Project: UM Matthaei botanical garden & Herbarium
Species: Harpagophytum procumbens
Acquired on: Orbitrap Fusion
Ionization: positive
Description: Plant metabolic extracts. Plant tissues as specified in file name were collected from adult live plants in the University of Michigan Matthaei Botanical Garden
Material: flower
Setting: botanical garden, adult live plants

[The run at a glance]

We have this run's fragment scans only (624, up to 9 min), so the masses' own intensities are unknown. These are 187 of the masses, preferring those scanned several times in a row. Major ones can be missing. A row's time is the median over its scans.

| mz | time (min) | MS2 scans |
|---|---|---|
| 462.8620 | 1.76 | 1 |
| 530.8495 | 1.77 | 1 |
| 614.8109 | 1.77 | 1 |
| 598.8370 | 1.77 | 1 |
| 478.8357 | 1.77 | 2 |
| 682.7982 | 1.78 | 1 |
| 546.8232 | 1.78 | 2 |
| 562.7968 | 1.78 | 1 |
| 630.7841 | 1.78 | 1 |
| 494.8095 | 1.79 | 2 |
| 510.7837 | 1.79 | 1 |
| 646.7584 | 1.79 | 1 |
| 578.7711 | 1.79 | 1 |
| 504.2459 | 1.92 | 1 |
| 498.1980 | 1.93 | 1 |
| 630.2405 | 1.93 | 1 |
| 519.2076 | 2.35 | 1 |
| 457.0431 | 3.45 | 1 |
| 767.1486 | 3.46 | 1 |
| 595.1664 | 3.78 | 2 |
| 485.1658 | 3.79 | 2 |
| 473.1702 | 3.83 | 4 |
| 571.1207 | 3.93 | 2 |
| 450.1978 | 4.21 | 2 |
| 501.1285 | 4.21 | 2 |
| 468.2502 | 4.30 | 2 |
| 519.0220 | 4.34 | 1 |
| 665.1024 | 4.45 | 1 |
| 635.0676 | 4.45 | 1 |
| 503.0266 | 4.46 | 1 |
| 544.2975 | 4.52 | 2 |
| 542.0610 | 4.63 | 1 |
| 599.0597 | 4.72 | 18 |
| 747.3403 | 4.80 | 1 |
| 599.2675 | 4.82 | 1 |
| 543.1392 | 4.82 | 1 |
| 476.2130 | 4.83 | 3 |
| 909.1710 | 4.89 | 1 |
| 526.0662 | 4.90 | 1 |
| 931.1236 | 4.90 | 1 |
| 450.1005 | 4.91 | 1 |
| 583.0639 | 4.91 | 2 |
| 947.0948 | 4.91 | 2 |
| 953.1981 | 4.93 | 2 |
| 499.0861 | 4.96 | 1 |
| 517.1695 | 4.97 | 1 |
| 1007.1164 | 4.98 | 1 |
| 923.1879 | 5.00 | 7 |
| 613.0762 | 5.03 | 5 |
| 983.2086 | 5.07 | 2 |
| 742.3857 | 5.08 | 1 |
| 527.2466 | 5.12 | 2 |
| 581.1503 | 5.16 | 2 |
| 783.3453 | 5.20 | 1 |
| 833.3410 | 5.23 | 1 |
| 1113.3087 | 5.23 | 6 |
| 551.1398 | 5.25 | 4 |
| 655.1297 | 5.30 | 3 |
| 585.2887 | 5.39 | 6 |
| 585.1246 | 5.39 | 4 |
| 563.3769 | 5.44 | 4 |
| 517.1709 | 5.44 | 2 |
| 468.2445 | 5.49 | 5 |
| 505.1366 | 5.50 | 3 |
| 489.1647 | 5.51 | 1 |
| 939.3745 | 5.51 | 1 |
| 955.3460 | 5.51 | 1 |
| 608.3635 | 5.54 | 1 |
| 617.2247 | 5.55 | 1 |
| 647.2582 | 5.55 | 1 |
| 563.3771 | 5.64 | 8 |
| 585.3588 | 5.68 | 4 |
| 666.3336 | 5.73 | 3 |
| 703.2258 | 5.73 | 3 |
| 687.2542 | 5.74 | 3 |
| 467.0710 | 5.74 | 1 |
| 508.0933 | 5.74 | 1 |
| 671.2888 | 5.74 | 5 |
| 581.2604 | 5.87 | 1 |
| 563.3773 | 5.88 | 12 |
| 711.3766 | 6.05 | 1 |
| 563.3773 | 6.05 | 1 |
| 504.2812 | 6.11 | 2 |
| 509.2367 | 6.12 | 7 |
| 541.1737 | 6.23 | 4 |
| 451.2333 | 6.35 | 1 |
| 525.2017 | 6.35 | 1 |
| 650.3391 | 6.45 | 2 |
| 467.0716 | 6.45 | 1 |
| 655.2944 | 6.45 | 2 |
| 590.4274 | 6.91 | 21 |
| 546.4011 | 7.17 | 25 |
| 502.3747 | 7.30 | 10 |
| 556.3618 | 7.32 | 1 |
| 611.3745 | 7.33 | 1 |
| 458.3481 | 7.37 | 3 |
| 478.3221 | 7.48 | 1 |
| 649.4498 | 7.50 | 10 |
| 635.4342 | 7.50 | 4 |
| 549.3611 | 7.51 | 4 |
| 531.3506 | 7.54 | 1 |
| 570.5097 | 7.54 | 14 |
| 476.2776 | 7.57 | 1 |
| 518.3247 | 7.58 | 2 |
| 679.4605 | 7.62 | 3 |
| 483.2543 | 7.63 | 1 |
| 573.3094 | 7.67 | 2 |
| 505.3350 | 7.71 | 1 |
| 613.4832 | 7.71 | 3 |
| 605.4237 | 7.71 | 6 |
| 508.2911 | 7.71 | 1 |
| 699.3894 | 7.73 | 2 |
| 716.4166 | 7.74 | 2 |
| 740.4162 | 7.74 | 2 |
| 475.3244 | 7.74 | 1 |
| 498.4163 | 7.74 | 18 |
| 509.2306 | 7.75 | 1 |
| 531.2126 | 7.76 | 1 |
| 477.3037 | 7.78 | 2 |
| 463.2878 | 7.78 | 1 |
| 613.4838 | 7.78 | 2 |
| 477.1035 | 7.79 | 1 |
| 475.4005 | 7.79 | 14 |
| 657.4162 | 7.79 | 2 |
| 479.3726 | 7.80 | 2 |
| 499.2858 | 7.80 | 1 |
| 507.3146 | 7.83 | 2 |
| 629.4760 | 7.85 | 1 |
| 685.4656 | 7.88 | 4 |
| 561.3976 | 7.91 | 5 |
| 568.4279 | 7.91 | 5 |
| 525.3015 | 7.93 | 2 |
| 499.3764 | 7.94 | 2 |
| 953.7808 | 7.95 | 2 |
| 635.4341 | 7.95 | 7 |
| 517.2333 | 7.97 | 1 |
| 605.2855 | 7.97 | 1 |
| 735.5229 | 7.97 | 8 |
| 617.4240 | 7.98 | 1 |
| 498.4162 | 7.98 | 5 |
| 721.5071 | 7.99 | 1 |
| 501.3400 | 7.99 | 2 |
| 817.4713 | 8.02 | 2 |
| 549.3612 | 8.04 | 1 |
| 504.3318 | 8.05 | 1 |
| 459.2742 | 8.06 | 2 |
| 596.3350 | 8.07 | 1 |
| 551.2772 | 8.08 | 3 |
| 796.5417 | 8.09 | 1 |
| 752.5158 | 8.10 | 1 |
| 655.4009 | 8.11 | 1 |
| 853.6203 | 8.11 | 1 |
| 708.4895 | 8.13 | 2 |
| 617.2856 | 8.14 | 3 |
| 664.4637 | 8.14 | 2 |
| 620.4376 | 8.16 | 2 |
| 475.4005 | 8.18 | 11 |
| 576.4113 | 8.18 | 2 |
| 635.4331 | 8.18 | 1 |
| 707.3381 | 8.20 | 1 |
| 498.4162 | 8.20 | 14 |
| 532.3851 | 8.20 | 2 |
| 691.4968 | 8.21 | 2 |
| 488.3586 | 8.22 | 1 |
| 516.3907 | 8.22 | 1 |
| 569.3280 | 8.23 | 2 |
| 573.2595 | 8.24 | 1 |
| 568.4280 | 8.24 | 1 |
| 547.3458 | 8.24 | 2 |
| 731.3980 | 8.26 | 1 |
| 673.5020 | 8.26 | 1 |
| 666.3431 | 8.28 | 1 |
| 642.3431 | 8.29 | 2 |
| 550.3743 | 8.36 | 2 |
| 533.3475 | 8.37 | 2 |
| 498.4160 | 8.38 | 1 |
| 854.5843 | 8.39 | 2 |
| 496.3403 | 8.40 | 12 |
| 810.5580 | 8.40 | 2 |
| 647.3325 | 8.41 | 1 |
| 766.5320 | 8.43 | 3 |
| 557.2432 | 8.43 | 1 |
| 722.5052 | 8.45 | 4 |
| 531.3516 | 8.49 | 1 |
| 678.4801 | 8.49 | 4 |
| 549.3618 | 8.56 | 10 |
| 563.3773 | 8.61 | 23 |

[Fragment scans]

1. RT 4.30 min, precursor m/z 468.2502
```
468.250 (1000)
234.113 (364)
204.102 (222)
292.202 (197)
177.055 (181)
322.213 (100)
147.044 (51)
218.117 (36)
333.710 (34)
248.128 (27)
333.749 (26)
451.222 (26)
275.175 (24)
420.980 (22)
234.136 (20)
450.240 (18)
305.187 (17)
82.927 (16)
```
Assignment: [M+H]+ of C26H33N3O5; a weak lead is COc1cc(C=CC(=O)NCCCCNCCCNC(=O)C=Cc2ccc(O)cc2)ccc1O or something close to it. Estimated probability 0.52.
Ranked candidates for C26H33N3O5 [M+H]+:
COc1cc(C=CC(=O)NCCCCNCCCNC(=O)C=Cc2ccc(O)cc2)ccc1O: 0.04
COc1cc(C=CC(=O)NCCCN(CCCCN)C(=O)C=Cc2ccc(O)cc2)ccc1O: 0.04
COc1cc(C=CC(=O)NCCCNCCCCNC(=O)C=Cc2ccc(O)cc2)ccc1O: 0.03
COc1cc(C=CC(=O)N(CCCCN)CCCNC(=O)C=Cc2ccc(O)cc2)ccc1O: 0.03
something else: 0.86
Peak assignments:
147.044: C9H7O2+
177.055: C10H9O3+
204.102: C12H14NO2+
218.117: C13H16NO2+
234.113: C13H16NO3+
248.128: C14H18NO3+
275.175: C16H23N2O2+ loss of C10H11NO3
292.202: C16H26N3O2+ loss of C10H8O3
305.187: C17H25N2O3+ loss of C9H9NO2
322.213: C17H28N3O3+ loss of C9H6O2
450.240: C26H32N3O4+ loss of H2O
451.222: C26H31N2O5+ loss of NH3
468.250: C26H34N3O5+ (precursor)

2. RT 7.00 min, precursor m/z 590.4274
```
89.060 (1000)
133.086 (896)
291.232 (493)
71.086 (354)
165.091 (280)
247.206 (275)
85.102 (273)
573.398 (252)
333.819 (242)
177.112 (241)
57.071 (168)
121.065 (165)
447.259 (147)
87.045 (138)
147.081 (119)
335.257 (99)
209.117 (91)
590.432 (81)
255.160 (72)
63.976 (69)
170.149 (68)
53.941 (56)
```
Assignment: [M+NH4]+ of C31H56O9; a weak lead is CCCCCCCCCc1ccc(OCCOCCOCCOCCOCCOCCOCCOCCO)cc1 or something close to it. Estimated probability 0.53. Likely class: Phenol ethers.
Ranked candidates for C31H56O9 [M+NH4]+:
CCCCCCCCCc1ccc(OCCOCCOCCOCCOCCOCCOCCOCCO)cc1: 0.42
CCCCCCC(C)(C)c1ccc(OCCOCCOCCOCCOCCOCCOCCOCCO)cc1: 0.07
CCC(C)CCC(CC)c1ccc(OCCOCCOCCOCCOCCOCCOCCOCCO)cc1: 0.03
something else: 0.48
Peak assignments:
57.071: C4H9+
71.086: C5H11+
85.102: C6H13+
87.045: C4H7O2+
121.065: C8H9O+
147.081: C10H11O+
165.091: C10H13O2+
209.117: C12H17O3+
247.206: C17H27O+
255.160: C14H23O4+
291.232: C19H31O2+
447.259: C22H39O9+ loss of C9H21N
573.398: C31H57O9+ loss of NH3
590.432: C31H60NO9+ (precursor)

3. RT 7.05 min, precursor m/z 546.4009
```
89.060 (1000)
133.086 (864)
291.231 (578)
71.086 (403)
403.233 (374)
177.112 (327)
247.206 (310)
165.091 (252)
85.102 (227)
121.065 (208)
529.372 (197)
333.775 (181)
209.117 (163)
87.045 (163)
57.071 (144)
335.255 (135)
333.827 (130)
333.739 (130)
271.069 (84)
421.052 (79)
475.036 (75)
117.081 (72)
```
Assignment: Tentatively CCCCCCCCCc1ccc(OCCOCCOCCOCCOCCOCCOCCO)cc1 (C29H52O8, [M+NH4]+). Estimated probability 0.53.
Ranked candidates for C29H52O8 [M+NH4]+:
CCCCCCCCCc1ccc(OCCOCCOCCOCCOCCOCCOCCO)cc1: 0.53
CCCCCCC(C)(C)c1ccc(OCCOCCOCCOCCOCCOCCOCCO)cc1: 0.09
CCC(C)CCC(CC)c1ccc(OCCOCCOCCOCCOCCOCCOCCO)cc1: 0.04
something else: 0.34
Peak assignments:
57.071: C4H9+
71.086: C5H11+
85.102: C6H13+
87.045: C4H7O2+
121.065: C8H9O+
165.091: C10H13O2+
209.117: C12H17O3+
247.206: C17H27O+
291.231: C19H31O2+
403.233: C20H35O8+ loss of C9H21N
529.372: C29H53O8+ loss of NH3

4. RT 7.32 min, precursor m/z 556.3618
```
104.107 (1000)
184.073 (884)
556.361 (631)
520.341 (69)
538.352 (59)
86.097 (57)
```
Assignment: Tentatively the lipid LPC 18:0;O2 (C26H54NO9P, [M+H]+). Estimated probability 0.90.
Peak assignments:
86.097: C5H12N+
104.107: C5H14NO+
184.073: C5H15NO4P+
520.341: C26H51NO7P+ loss of 2 H2O
538.352: C26H53NO8P+ loss of H2O
556.361: C26H55NO9P+ (precursor)

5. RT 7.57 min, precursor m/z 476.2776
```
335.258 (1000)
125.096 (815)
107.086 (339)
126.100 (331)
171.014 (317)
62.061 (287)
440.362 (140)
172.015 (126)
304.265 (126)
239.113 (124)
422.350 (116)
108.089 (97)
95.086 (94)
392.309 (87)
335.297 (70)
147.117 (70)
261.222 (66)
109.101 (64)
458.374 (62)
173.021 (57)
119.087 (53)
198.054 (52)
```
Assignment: Fragments are those of a lysophosphatidylethanolamine. Mass fits LPE 18:3, C23H42NO7P, as [M+H]+.
Peak assignments:
62.061: C2H8NO+
95.086: C7H11+
107.086: C8H11+
109.101: C8H13+
119.087: C9H11+
125.096: C8H13O+
147.117: C11H15+
261.222: C18H29O+
304.265: C20H34NO+ loss of C3H9O6P
335.258: C21H35O3+ loss of C2H8NO4P

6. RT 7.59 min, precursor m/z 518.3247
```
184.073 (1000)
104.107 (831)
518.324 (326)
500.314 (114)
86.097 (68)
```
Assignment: [M+H]+ of LPC 18:3, C26H48NO7P (rule-based lipid annotation).
Peak assignments:
86.097: C5H12N+
104.107: C5H14NO+
184.073: C5H15NO4P+
500.314: C26H47NO6P+ loss of H2O
518.324: C26H49NO7P+ (precursor)

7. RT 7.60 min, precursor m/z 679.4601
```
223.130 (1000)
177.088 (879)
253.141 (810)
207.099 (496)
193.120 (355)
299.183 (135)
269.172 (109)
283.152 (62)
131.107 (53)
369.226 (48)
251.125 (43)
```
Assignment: Likely PPG (11), CC(O)COC(C)COC(C)COC(C)COC(C)COC(C)COC(C)COC(C)COC(C)COC(C)COC(C)CO (C33H68O12, [M+Na]+). Another ion of the same compound would help confirm this. Estimated probability 0.80.
Peak assignments:
131.107: C7H15O2+
269.172: C13H26NaO4+
299.183: C14H28NaO5+

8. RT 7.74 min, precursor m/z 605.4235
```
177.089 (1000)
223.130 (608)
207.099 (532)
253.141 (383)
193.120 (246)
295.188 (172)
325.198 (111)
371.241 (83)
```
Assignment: [M+Na]+ of C30H62O10; probably Polidocanol, CCCCCCCCCCCCOCCOCCOCCOCCOCCOCCOCCOCCOCCO or a near isomer. Another ion of the same compound would help confirm this. Estimated probability 0.71.
Peak assignments:
371.241: C18H36NaO6+

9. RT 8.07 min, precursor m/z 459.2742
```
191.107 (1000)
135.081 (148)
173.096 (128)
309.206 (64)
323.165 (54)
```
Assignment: Likely CCCCOCCOCC(O)COc1ccc(C(C)(C)c2ccc(OCC3CO3)cc2)cc1 (C27H38O6, [M+H]+). Estimated probability 0.70. Likely class: Benzene and substituted derivatives.
Ranked candidates for C27H38O6 [M+H]+:
CCCCOCCOCC(O)COc1ccc(C(C)(C)c2ccc(OCC3CO3)cc2)cc1: 0.70
something else: 0.30
Peak assignments:
135.081: C9H11O+
173.096: C12H13O+
191.107: C12H15O2+ (*C(C)(C)c1ccc(OCC2CO2)cc1)
309.206: C18H29O4+ (*C(C)(C)c1ccc(OCC(O)COCCOCCCC)cc1)

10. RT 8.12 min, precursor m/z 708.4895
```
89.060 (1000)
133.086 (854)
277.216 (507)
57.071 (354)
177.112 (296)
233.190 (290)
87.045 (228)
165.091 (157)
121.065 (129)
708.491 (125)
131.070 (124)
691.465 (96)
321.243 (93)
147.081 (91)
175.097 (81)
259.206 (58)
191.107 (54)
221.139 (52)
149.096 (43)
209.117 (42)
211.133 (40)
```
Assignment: Tentatively Octoxynol-11, CC(C)(C)CC(C)(C)c1ccc(OCCOCCOCCOCCOCCOCCOCCOCCOCCOCCOCCO)cc1 (C36H66O12, [M+NH4]+). Estimated probability 0.65. Likely class: Benzene and substituted derivatives.
Ranked candidates for C36H66O12 [M+NH4]+:
Octoxynol-11, CC(C)(C)CC(C)(C)c1ccc(OCCOCCOCCOCCOCCOCCOCCOCCOCCOCCOCCO)cc1: 0.65
CCCCCCCCc1ccc(OCCOCCOCCOCCOCCOCCOCCOCCOCCOCCOCCO)cc1: 0.03
something else: 0.32
Peak assignments:
57.071: C4H9+
87.045: C4H7O2+
89.060: C4H9O2+
121.065: C8H9O+
131.070: C6H11O3+
133.086: C6H13O3+
147.081: C10H11O+
149.096: C10H13O+
165.091: C10H13O2+
175.097: C8H15O4+
177.112: C8H17O4+
191.107: C12H15O2+
209.117: C12H17O3+
211.133: C12H19O3+
221.139: C10H21O5+
233.190: C16H25O+
259.206: C18H27O+
277.216: C18H29O2+
321.243: C20H33O3+
691.465: C36H67O12+ loss of NH3
708.491: C36H70NO12+ (precursor)

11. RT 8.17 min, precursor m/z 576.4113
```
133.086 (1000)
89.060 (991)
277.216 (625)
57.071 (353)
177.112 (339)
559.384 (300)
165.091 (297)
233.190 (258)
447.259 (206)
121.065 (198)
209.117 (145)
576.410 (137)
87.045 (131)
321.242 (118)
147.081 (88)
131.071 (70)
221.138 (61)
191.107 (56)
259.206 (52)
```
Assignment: Tentatively Anapoe-X-114, CC(C)(C)CC(C)(C)c1ccc(OCCOCCOCCOCCOCCOCCOCCOCCO)cc1 (C30H54O9, [M+NH4]+). Estimated probability 0.54.
Ranked candidates for C30H54O9 [M+NH4]+:
Anapoe-X-114, CC(C)(C)CC(C)(C)c1ccc(OCCOCCOCCOCCOCCOCCOCCOCCO)cc1: 0.54
CCCCCCCCc1ccc(OCCOCCOCCOCCOCCOCCOCCOCCO)cc1: 0.11
something else: 0.35
Peak assignments:
57.071: C4H9+
87.045: C4H7O2+
89.060: C4H9O2+
121.065: C8H9O+
131.071: C6H11O3+
133.086: C6H13O3+
147.081: C10H11O+
165.091: C10H13O2+
177.112: C8H17O4+
191.107: C12H15O2+
209.117: C12H17O3+
221.138: C10H21O5+
233.190: C16H25O+
259.206: C18H27O+
277.216: C18H29O2+
447.259: C22H39O9+ loss of C8H19N
559.384: C30H55O9+ loss of NH3
576.410: C30H58NO9+ (precursor)

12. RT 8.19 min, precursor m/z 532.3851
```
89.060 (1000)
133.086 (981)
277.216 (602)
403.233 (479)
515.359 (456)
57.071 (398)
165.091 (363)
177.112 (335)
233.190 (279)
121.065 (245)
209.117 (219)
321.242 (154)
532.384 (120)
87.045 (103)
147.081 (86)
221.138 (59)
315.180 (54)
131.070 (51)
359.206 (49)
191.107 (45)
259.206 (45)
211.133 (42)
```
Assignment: Likely CC(C)(C)CC(C)(C)c1ccc(OCCOCCOCCOCCOCCOCCOCCO)cc1 (C28H50O8, [M+NH4]+). Estimated probability 0.79.
Ranked candidates for C28H50O8 [M+NH4]+:
CC(C)(C)CC(C)(C)c1ccc(OCCOCCOCCOCCOCCOCCOCCO)cc1: 0.79
something else: 0.21
Peak assignments:
57.071: C4H9+ (*C(C)(C)C)
87.045: C4H7O2+
121.065: C8H9O+
131.070: C6H11O3+
147.081: C10H11O+
165.091: C10H13O2+
191.107: C12H15O2+
209.117: C12H17O3+
211.133: C12H19O3+
233.190: C16H25O+ (*CCOc1ccc(C(C)(C)CC(C)(C)C)cc1)
259.206: C18H27O+
277.216: C18H29O2+ (*CCOCCOc1ccc(C(C)(C)CC(C)(C)C)cc1)
315.180: C16H27O6+
359.206: C18H31O7+ loss of C10H23NO
403.233: C20H35O8+ (*c1ccc(OCCOCCOCCOCCOCCOCCOCCO)cc1)
515.359: C28H51O8+ loss of NH3
532.384: C28H54NO8+ (precursor)

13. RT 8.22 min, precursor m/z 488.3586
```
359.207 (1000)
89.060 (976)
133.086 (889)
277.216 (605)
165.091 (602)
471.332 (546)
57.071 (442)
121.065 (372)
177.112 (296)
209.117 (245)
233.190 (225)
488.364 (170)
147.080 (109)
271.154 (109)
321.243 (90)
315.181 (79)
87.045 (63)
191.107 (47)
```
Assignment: Likely CC(C)(C)CC(C)(C)c1ccc(OCCOCCOCCOCCOCCOCCO)cc1 (C26H46O7, [M+NH4]+). Estimated probability 0.71.
Ranked candidates for C26H46O7 [M+NH4]+:
CC(C)(C)CC(C)(C)c1ccc(OCCOCCOCCOCCOCCOCCO)cc1: 0.71
something else: 0.29
Peak assignments:
57.071: C4H9+ (*C(C)(C)C)
87.045: C4H7O2+
121.065: C8H9O+
147.080: C10H11O+
165.091: C10H13O2+
191.107: C12H15O2+
209.117: C12H17O3+
233.190: C16H25O+ (*CCOc1ccc(C(C)(C)CC(C)(C)C)cc1)
271.154: C14H23O5+
315.181: C16H27O6+ loss of C10H23NO
359.207: C18H31O7+ (*c1ccc(OCCOCCOCCOCCOCCOCCO)cc1)
471.332: C26H47O7+ loss of NH3
488.364: C26H50NO7+ (precursor)

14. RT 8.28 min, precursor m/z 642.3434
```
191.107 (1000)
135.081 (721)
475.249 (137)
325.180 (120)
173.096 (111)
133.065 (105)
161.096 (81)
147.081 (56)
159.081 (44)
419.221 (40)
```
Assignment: Likely CC(C)(c1ccc(OCC(O)COc2ccc(C(C)(C)c3ccc(OCC4CO4)cc3)cc2)cc1)c1ccc(OCC2CO2)cc1 (C39H44O7, [M+NH4]+). Estimated probability 0.70.
Ranked candidates for C39H44O7 [M+NH4]+:
CC(C)(c1ccc(OCC(O)COc2ccc(C(C)(C)c3ccc(OCC4CO4)cc3)cc2)cc1)c1ccc(OCC2CO2)cc1: 0.70
something else: 0.30
Peak assignments:
133.065: C9H9O+
135.081: C9H11O+
147.081: C10H11O+
159.081: C11H11O+
161.096: C11H13O+
173.096: C12H13O+
191.107: C12H15O2+ (*C(C)(C)c1ccc(OCC2CO2)cc1)
325.180: C21H25O3+
419.221: C27H31O4+
475.249: C30H35O5+ loss of C9H13NO2

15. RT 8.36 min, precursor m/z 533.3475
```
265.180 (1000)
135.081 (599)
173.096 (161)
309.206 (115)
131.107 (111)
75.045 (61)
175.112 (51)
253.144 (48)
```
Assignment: Likely CCCCOCCOCC(O)COc1ccc(C(C)(C)c2ccc(OCC(O)COCCCC)cc2)cc1 (C31H48O7, [M+H]+). Estimated probability 0.74.
Ranked candidates for C31H48O7 [M+H]+:
CCCCOCCOCC(O)COc1ccc(C(C)(C)c2ccc(OCC(O)COCCCC)cc2)cc1: 0.74
something else: 0.26
Peak assignments:
75.045: C3H7O2+
131.107: C7H15O2+
135.081: C9H11O+
173.096: C12H13O+
175.112: C12H15O+
253.144: C14H21O4+
265.180: C16H25O3+ (*C(C)(C)c1ccc(OCC(O)COCCCC)cc1)
309.206: C18H29O4+ (*C(C)(C)c1ccc(OCC(O)COCCOCCCC)cc1)

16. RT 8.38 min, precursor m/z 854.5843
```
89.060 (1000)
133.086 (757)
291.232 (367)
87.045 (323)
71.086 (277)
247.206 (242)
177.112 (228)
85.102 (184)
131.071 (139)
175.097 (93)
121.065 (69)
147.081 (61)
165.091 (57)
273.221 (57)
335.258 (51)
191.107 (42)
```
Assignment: [M+NH4]+ of C43H80O15; a weak lead is CCCCCCCCCc1ccc(OCCOCCOCCOCCOCCOCCOCCOCCOCCOCCOCCOCCOCCOCCO)cc1 or something close to it. Estimated probability 0.52.
Ranked candidates for C43H80O15 [M+NH4]+:
CCCCCCCCCc1ccc(OCCOCCOCCOCCOCCOCCOCCOCCOCCOCCOCCOCCOCCOCCO)cc1: 0.33
CCC(C)CCC(CC)c1ccc(OCCOCCOCCOCCOCCOCCOCCOCCOCCOCCOCCOCCOCCOCCO)cc1: 0.06
CCCCCCC(C)(C)c1ccc(OCCOCCOCCOCCOCCOCCOCCOCCOCCOCCOCCOCCOCCOCCO)cc1: 0.04
something else: 0.57
Peak assignments:
71.086: C5H11+
85.102: C6H13+
87.045: C4H7O2+
89.060: C4H9O2+
121.065: C8H9O+
131.071: C6H11O3+
133.086: C6H13O3+
147.081: C10H11O+
165.091: C10H13O2+
175.097: C8H15O4+
177.112: C8H17O4+
191.107: C12H15O2+
247.206: C17H27O+
273.221: C19H29O+
291.232: C19H31O2+
335.258: C21H35O3+

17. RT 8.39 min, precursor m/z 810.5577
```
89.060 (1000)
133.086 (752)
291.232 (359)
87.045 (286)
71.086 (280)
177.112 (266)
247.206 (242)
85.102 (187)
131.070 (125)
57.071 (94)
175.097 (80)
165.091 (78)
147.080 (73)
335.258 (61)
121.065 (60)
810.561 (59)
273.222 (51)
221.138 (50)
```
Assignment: [M+NH4]+ of C41H76O14; a weak lead is CCCCCCCCCc1ccc(OCCOCCOCCOCCOCCOCCOCCOCCOCCOCCOCCOCCOCCO)cc1 or something close to it. Estimated probability 0.52.
Ranked candidates for C41H76O14 [M+NH4]+:
CCCCCCCCCc1ccc(OCCOCCOCCOCCOCCOCCOCCOCCOCCOCCOCCOCCOCCO)cc1: 0.23
CCCCCCC(C)(C)c1ccc(OCCOCCOCCOCCOCCOCCOCCOCCOCCOCCOCCOCCOCCO)cc1: 0.05
CCC(C)CCC(CC)c1ccc(OCCOCCOCCOCCOCCOCCOCCOCCOCCOCCOCCOCCOCCO)cc1: 0.05
CCCCCC(C)(CC)c1ccc(OCCOCCOCCOCCOCCOCCOCCOCCOCCOCCOCCOCCOCCO)cc1: 0.03
something else: 0.64
Peak assignments:
57.071: C4H9+
71.086: C5H11+
85.102: C6H13+
87.045: C4H7O2+
89.060: C4H9O2+
121.065: C8H9O+
131.070: C6H11O3+
133.086: C6H13O3+
147.080: C10H11O+
165.091: C10H13O2+
175.097: C8H15O4+
177.112: C8H17O4+
221.138: C10H21O5+
247.206: C17H27O+
273.222: C19H29O+
291.232: C19H31O2+
335.258: C21H35O3+
810.561: C41H80NO14+ (precursor)

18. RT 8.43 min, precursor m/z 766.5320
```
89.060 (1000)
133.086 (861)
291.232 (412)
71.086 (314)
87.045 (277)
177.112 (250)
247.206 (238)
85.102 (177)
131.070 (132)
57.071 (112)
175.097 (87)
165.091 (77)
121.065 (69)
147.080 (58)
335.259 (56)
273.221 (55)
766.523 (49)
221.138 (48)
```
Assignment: [M+NH4]+ of C39H72O13; a weak lead is CCCCCCCCCc1ccc(OCCOCCOCCOCCOCCOCCOCCOCCOCCOCCOCCOCCO)cc1 or something close to it. Estimated probability 0.52.
Ranked candidates for C39H72O13 [M+NH4]+:
CCCCCCCCCc1ccc(OCCOCCOCCOCCOCCOCCOCCOCCOCCOCCOCCOCCO)cc1: 0.33
CCCCCCC(C)(C)c1ccc(OCCOCCOCCOCCOCCOCCOCCOCCOCCOCCOCCOCCO)cc1: 0.04
something else: 0.63
Peak assignments:
57.071: C4H9+
71.086: C5H11+
85.102: C6H13+
87.045: C4H7O2+
89.060: C4H9O2+
121.065: C8H9O+
131.070: C6H11O3+
133.086: C6H13O3+
147.080: C10H11O+
165.091: C10H13O2+
175.097: C8H15O4+
177.112: C8H17O4+
221.138: C10H21O5+
247.206: C17H27O+
273.221: C19H29O+
291.232: C19H31O2+
335.259: C21H35O3+
766.523: C39H76NO13+ (precursor)

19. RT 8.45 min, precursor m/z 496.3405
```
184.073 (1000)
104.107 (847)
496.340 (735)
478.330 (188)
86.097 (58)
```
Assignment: LPC 16:0, C24H50NO7P, [M+H]+; lysophosphatidylcholine by its class-specific fragments.
Peak assignments:
86.097: C5H12N+
104.107: C5H14NO+
184.073: C5H15NO4P+
478.330: C24H49NO6P+ loss of H2O
496.340: C24H51NO7P+ (precursor)

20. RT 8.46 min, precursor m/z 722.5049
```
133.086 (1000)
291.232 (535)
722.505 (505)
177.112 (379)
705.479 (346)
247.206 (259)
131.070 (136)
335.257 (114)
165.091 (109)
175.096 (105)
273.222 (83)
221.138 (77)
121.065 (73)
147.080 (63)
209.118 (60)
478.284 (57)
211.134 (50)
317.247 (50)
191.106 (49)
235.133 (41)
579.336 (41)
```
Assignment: [M+NH4]+ of C37H68O12; a weak lead is CCCCCCCCCc1ccc(OCCOCCOCCOCCOCCOCCOCCOCCOCCOCCOCCO)cc1 or something close to it. Estimated probability 0.52. Likely class: Phenol ethers.
Ranked candidates for C37H68O12 [M+NH4]+:
CCCCCCCCCc1ccc(OCCOCCOCCOCCOCCOCCOCCOCCOCCOCCOCCO)cc1: 0.39
CCCCCCC(C)(C)c1ccc(OCCOCCOCCOCCOCCOCCOCCOCCOCCOCCOCCO)cc1: 0.05
CCC(C)CCC(CC)c1ccc(OCCOCCOCCOCCOCCOCCOCCOCCOCCOCCOCCO)cc1: 0.05
CCCCCC(C)(CC)c1ccc(OCCOCCOCCOCCOCCOCCOCCOCCOCCOCCOCCO)cc1: 0.04
something else: 0.47
Peak assignments:
121.065: C8H9O+
131.070: C6H11O3+
133.086: C6H13O3+
147.080: C10H11O+
165.091: C10H13O2+
175.096: C8H15O4+
177.112: C8H17O4+
191.106: C12H15O2+
209.118: C12H17O3+
211.134: C12H19O3+
221.138: C10H21O5+
235.133: C14H19O3+
247.206: C17H27O+
273.222: C19H29O+
291.232: C19H31O2+
317.247: C21H33O2+
335.257: C21H35O3+
579.336: C28H51O12+ loss of C9H21N
705.479: C37H69O12+ loss of NH3
722.505: C37H72NO12+ (precursor)

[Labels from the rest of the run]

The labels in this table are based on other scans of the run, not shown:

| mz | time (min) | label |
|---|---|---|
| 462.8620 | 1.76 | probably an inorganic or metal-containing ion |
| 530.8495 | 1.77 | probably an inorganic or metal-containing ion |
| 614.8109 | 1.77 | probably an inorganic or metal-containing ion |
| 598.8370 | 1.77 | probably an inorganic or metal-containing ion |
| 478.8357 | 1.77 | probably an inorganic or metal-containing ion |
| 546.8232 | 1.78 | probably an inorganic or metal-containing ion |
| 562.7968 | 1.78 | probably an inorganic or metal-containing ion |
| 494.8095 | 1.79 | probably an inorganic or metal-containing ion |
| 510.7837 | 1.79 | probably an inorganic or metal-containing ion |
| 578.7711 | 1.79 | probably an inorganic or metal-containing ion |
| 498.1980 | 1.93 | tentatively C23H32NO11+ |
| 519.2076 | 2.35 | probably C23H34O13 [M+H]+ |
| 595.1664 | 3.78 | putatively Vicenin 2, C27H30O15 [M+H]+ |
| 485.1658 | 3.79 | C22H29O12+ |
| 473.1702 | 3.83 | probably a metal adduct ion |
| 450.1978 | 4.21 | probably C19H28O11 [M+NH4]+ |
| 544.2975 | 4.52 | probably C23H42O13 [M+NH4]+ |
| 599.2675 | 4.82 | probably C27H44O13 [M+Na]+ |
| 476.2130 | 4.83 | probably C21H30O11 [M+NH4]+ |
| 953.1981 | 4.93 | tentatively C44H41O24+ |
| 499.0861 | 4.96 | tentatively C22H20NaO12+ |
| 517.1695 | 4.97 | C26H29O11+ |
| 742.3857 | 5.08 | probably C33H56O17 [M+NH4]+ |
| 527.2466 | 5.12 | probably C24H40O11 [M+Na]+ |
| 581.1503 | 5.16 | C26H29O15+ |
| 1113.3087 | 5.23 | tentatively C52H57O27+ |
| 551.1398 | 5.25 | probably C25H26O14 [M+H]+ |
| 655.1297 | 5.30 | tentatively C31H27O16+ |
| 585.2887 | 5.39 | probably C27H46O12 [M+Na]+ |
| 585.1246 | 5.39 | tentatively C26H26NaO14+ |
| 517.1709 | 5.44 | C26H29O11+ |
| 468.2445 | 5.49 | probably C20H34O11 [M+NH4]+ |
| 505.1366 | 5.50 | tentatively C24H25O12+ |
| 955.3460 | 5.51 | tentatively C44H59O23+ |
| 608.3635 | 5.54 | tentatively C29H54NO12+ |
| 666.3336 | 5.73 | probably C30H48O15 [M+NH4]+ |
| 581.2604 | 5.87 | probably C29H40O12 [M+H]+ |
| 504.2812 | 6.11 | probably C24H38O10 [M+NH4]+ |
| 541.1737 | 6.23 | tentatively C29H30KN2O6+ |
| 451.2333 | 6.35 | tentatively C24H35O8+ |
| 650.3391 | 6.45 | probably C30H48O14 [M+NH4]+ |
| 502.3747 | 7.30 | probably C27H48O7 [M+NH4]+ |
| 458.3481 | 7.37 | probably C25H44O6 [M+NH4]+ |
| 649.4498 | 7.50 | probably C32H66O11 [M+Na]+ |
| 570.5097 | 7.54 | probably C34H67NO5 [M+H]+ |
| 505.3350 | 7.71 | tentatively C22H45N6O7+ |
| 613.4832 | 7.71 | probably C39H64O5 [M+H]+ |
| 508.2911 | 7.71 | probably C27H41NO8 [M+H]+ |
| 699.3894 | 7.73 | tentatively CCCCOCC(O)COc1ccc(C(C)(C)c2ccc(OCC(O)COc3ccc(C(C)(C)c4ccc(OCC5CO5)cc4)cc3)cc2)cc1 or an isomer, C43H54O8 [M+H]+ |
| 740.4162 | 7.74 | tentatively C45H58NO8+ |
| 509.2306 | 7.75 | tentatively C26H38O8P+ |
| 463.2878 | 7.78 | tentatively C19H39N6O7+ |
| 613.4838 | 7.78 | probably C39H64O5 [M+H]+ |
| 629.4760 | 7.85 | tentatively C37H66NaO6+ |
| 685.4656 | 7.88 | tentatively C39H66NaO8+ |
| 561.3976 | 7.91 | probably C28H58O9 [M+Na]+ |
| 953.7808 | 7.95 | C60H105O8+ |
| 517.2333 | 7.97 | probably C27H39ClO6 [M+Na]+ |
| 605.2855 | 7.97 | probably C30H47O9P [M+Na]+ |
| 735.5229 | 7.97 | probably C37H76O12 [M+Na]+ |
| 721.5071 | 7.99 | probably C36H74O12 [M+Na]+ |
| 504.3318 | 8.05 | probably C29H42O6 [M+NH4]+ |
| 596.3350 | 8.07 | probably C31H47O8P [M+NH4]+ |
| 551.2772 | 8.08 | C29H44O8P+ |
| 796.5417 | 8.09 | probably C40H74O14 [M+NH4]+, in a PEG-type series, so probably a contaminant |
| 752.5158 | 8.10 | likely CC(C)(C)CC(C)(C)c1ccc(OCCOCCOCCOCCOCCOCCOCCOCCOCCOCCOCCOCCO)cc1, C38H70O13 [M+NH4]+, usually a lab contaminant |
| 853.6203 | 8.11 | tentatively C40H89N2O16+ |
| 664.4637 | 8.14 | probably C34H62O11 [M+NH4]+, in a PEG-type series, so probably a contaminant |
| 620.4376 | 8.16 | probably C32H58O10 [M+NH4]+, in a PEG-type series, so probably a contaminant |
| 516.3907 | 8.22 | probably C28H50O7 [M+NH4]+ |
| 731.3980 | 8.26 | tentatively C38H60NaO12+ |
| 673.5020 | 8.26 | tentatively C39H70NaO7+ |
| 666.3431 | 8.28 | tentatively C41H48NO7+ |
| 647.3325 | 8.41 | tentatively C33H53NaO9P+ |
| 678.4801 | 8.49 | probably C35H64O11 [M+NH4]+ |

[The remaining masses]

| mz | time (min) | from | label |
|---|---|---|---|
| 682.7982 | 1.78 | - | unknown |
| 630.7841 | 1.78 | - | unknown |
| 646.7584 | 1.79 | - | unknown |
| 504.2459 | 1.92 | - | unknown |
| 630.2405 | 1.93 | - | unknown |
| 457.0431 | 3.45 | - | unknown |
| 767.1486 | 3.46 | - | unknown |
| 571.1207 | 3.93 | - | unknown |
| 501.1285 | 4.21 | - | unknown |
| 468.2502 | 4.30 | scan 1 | tentatively COc1cc(C=CC(=O)NCCCCNCCCNC(=O)C=Cc2ccc(O)cc2)ccc1O or an isomer, C26H33N3O5 [M+H]+ |
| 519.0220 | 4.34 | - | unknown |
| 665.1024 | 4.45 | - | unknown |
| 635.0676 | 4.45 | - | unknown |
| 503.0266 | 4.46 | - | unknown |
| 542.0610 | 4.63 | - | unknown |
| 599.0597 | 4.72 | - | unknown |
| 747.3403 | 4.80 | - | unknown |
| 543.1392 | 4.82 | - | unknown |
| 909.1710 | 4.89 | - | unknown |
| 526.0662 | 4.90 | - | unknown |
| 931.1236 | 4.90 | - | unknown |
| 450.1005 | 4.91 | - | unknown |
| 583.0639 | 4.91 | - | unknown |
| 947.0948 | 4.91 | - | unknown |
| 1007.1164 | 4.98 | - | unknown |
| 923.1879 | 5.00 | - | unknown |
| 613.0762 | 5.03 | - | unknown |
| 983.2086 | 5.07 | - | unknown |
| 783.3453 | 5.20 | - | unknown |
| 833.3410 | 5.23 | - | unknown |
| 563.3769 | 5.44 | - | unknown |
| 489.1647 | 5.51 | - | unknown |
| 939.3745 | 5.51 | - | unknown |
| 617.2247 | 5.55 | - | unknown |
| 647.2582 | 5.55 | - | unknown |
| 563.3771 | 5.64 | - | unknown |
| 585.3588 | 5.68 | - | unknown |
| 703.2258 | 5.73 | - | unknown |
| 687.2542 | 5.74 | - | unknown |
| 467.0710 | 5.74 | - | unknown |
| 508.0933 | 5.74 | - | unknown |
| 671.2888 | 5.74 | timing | probably [M+Na]+ of the molecule that gives 666.3336 (C30H48O15) |
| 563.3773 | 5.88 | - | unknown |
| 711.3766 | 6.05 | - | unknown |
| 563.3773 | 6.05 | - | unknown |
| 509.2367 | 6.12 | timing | probably [M+Na]+ of the molecule that gives 504.2812 (C24H38O10) |
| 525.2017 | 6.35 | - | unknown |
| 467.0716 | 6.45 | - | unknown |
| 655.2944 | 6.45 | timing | probably [M+Na]+ of the molecule that gives 650.3391 (C30H48O14) |
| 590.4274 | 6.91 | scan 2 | tentatively CCCCCCCCCc1ccc(OCCOCCOCCOCCOCCOCCOCCOCCO)cc1 or an isomer, C31H56O9 [M+NH4]+, usually a lab contaminant |
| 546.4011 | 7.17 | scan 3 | tentatively CCCCCCCCCc1ccc(OCCOCCOCCOCCOCCOCCOCCO)cc1, C29H52O8 [M+NH4]+, usually a lab contaminant |
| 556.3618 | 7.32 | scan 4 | tentatively LPC 18:0;O2, C26H54NO9P [M+H]+ |
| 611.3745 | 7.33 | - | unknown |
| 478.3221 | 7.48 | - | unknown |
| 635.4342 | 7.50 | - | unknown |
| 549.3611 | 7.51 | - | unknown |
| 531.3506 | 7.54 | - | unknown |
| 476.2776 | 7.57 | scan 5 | LPE 18:3, C23H42NO7P [M+H]+ |
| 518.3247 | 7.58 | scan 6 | LPC 18:3, C26H48NO7P [M+H]+ |
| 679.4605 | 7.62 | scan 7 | likely PPG (11), C33H68O12 [M+Na]+, usually a lab contaminant |
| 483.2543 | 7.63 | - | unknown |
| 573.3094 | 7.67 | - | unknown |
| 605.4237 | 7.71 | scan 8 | likely Polidocanol or an isomer, C30H62O10 [M+Na]+, usually a lab contaminant |
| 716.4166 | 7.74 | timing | probably [M+NH4]+ of the molecule that gives 699.3894 (C43H54O8) |
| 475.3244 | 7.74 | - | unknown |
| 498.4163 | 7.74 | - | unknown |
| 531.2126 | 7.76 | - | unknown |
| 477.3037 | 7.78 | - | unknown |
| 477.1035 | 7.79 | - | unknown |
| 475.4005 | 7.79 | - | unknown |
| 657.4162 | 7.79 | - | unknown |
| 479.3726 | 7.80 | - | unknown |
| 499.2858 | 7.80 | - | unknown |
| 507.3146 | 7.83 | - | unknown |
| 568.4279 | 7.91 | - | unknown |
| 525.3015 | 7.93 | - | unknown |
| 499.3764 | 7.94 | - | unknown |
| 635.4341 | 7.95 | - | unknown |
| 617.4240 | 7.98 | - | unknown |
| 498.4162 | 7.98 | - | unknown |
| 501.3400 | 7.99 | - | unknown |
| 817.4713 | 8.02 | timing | probably [M+K]+ of the molecule that gives 796.5417 (C40H74O14), in a PEG-type series, so probably a contaminant |
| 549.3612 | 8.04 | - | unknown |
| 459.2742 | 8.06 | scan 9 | likely CCCCOCCOCC(O)COc1ccc(C(C)(C)c2ccc(OCC3CO3)cc2)cc1, C27H38O6 [M+H]+, usually a lab contaminant |
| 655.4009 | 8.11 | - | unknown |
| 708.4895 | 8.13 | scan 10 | tentatively Octoxynol-11, C36H66O12 [M+NH4]+, usually a lab contaminant |
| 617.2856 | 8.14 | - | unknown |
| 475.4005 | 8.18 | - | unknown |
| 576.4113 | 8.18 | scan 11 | tentatively Anapoe-X-114, C30H54O9 [M+NH4]+, usually a lab contaminant |
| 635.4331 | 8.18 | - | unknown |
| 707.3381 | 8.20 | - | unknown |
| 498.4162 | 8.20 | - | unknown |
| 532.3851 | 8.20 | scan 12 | likely CC(C)(C)CC(C)(C)c1ccc(OCCOCCOCCOCCOCCOCCOCCO)cc1, C28H50O8 [M+NH4]+, usually a lab contaminant |
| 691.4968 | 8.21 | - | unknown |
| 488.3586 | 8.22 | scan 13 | likely CC(C)(C)CC(C)(C)c1ccc(OCCOCCOCCOCCOCCOCCO)cc1, C26H46O7 [M+NH4]+, usually a lab contaminant |
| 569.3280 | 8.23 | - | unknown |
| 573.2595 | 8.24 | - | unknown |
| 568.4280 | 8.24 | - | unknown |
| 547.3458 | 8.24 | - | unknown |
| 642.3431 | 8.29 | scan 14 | likely CC(C)(c1ccc(OCC(O)COc2ccc(C(C)(C)c3ccc(OCC4CO4)cc3)cc2)cc1)c1ccc(OCC2CO2)cc1, C39H44O7 [M+NH4]+, usually a lab contaminant |
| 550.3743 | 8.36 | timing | probably [M+NH4]+ of the molecule that gives 533.3475 (C31H48O7), usually a lab contaminant |
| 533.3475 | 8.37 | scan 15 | likely CCCCOCCOCC(O)COc1ccc(C(C)(C)c2ccc(OCC(O)COCCCC)cc2)cc1, C31H48O7 [M+H]+, usually a lab contaminant |
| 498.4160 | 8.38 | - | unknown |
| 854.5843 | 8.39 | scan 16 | tentatively CCCCCCCCCc1ccc(OCCOCCOCCOCCOCCOCCOCCOCCOCCOCCOCCOCCOCCOCCO)cc1 or an isomer, C43H80O15 [M+NH4]+, usually a lab contaminant |
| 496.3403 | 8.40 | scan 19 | LPC 16:0, C24H50NO7P [M+H]+ |
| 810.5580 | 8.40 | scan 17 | tentatively CCCCCCCCCc1ccc(OCCOCCOCCOCCOCCOCCOCCOCCOCCOCCOCCOCCOCCO)cc1 or an isomer, C41H76O14 [M+NH4]+, usually a lab contaminant |
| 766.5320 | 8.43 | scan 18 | tentatively CCCCCCCCCc1ccc(OCCOCCOCCOCCOCCOCCOCCOCCOCCOCCOCCOCCO)cc1 or an isomer, C39H72O13 [M+NH4]+, usually a lab contaminant |
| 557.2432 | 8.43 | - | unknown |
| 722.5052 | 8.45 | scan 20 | tentatively CCCCCCCCCc1ccc(OCCOCCOCCOCCOCCOCCOCCOCCOCCOCCOCCO)cc1 or an isomer, C37H68O12 [M+NH4]+, usually a lab contaminant |
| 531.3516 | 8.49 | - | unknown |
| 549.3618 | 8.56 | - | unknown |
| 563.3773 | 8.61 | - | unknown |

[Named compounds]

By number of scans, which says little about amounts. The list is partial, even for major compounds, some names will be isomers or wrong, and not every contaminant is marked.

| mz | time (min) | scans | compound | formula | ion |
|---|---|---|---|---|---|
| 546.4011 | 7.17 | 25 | tentatively CCCCCCCCCc1ccc(OCCOCCOCCOCCOCCOCCOCCO)cc1, usually a lab contaminant | C29H52O8 | [M+NH4]+ |
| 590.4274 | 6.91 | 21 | tentatively CCCCCCCCCc1ccc(OCCOCCOCCOCCOCCOCCOCCOCCO)cc1 or an isomer, usually a lab contaminant | C31H56O9 | [M+NH4]+ |
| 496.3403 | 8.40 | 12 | LPC 16:0 | C24H50NO7P | [M+H]+ |
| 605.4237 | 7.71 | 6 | likely Polidocanol or an isomer, usually a lab contaminant | C30H62O10 | [M+Na]+ |
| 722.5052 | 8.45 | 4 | tentatively CCCCCCCCCc1ccc(OCCOCCOCCOCCOCCOCCOCCOCCOCCOCCOCCO)cc1 or an isomer, usually a lab contaminant | C37H68O12 | [M+NH4]+ |
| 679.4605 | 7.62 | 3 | likely PPG (11), usually a lab contaminant | C33H68O12 | [M+Na]+ |
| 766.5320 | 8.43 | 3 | tentatively CCCCCCCCCc1ccc(OCCOCCOCCOCCOCCOCCOCCOCCOCCOCCOCCOCCO)cc1 or an isomer, usually a lab contaminant | C39H72O13 | [M+NH4]+ |
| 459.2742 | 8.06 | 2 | likely CCCCOCCOCC(O)COc1ccc(C(C)(C)c2ccc(OCC3CO3)cc2)cc1, usually a lab contaminant | C27H38O6 | [M+H]+ |
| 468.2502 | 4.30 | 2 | tentatively COc1cc(C=CC(=O)NCCCCNCCCNC(=O)C=Cc2ccc(O)cc2)ccc1O or an isomer | C26H33N3O5 | [M+H]+ |
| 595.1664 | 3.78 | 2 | putatively Vicenin 2 | C27H30O15 | [M+H]+ |
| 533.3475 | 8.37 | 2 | likely CCCCOCCOCC(O)COc1ccc(C(C)(C)c2ccc(OCC(O)COCCCC)cc2)cc1, usually a lab contaminant | C31H48O7 | [M+H]+ |
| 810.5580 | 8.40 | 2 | tentatively CCCCCCCCCc1ccc(OCCOCCOCCOCCOCCOCCOCCOCCOCCOCCOCCOCCOCCO)cc1 or an isomer, usually a lab contaminant | C41H76O14 | [M+NH4]+ |
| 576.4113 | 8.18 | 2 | tentatively Anapoe-X-114, usually a lab contaminant | C30H54O9 | [M+NH4]+ |
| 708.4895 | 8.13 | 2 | tentatively Octoxynol-11, usually a lab contaminant | C36H66O12 | [M+NH4]+ |
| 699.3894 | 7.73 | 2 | tentatively CCCCOCC(O)COc1ccc(C(C)(C)c2ccc(OCC(O)COc3ccc(C(C)(C)c4ccc(OCC5CO5)cc4)cc3)cc2)cc1 or an isomer | C43H54O8 | [M+H]+ |
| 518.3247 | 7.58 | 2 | LPC 18:3 | C26H48NO7P | [M+H]+ |
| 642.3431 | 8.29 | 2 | likely CC(C)(c1ccc(OCC(O)COc2ccc(C(C)(C)c3ccc(OCC4CO4)cc3)cc2)cc1)c1ccc(OCC2CO2)cc1, usually a lab contaminant | C39H44O7 | [M+NH4]+ |
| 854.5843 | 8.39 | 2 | tentatively CCCCCCCCCc1ccc(OCCOCCOCCOCCOCCOCCOCCOCCOCCOCCOCCOCCOCCOCCO)cc1 or an isomer, usually a lab contaminant | C43H80O15 | [M+NH4]+ |
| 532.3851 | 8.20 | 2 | likely CC(C)(C)CC(C)(C)c1ccc(OCCOCCOCCOCCOCCOCCOCCO)cc1, usually a lab contaminant | C28H50O8 | [M+NH4]+ |
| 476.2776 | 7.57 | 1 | LPE 18:3 | C23H42NO7P | [M+H]+ |
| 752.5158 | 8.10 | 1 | likely CC(C)(C)CC(C)(C)c1ccc(OCCOCCOCCOCCOCCOCCOCCOCCOCCOCCOCCOCCO)cc1, usually a lab contaminant | C38H70O13 | [M+NH4]+ |
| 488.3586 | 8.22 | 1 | likely CC(C)(C)CC(C)(C)c1ccc(OCCOCCOCCOCCOCCOCCO)cc1, usually a lab contaminant | C26H46O7 | [M+NH4]+ |
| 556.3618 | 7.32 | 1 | tentatively LPC 18:0;O2 | C26H54NO9P | [M+H]+ |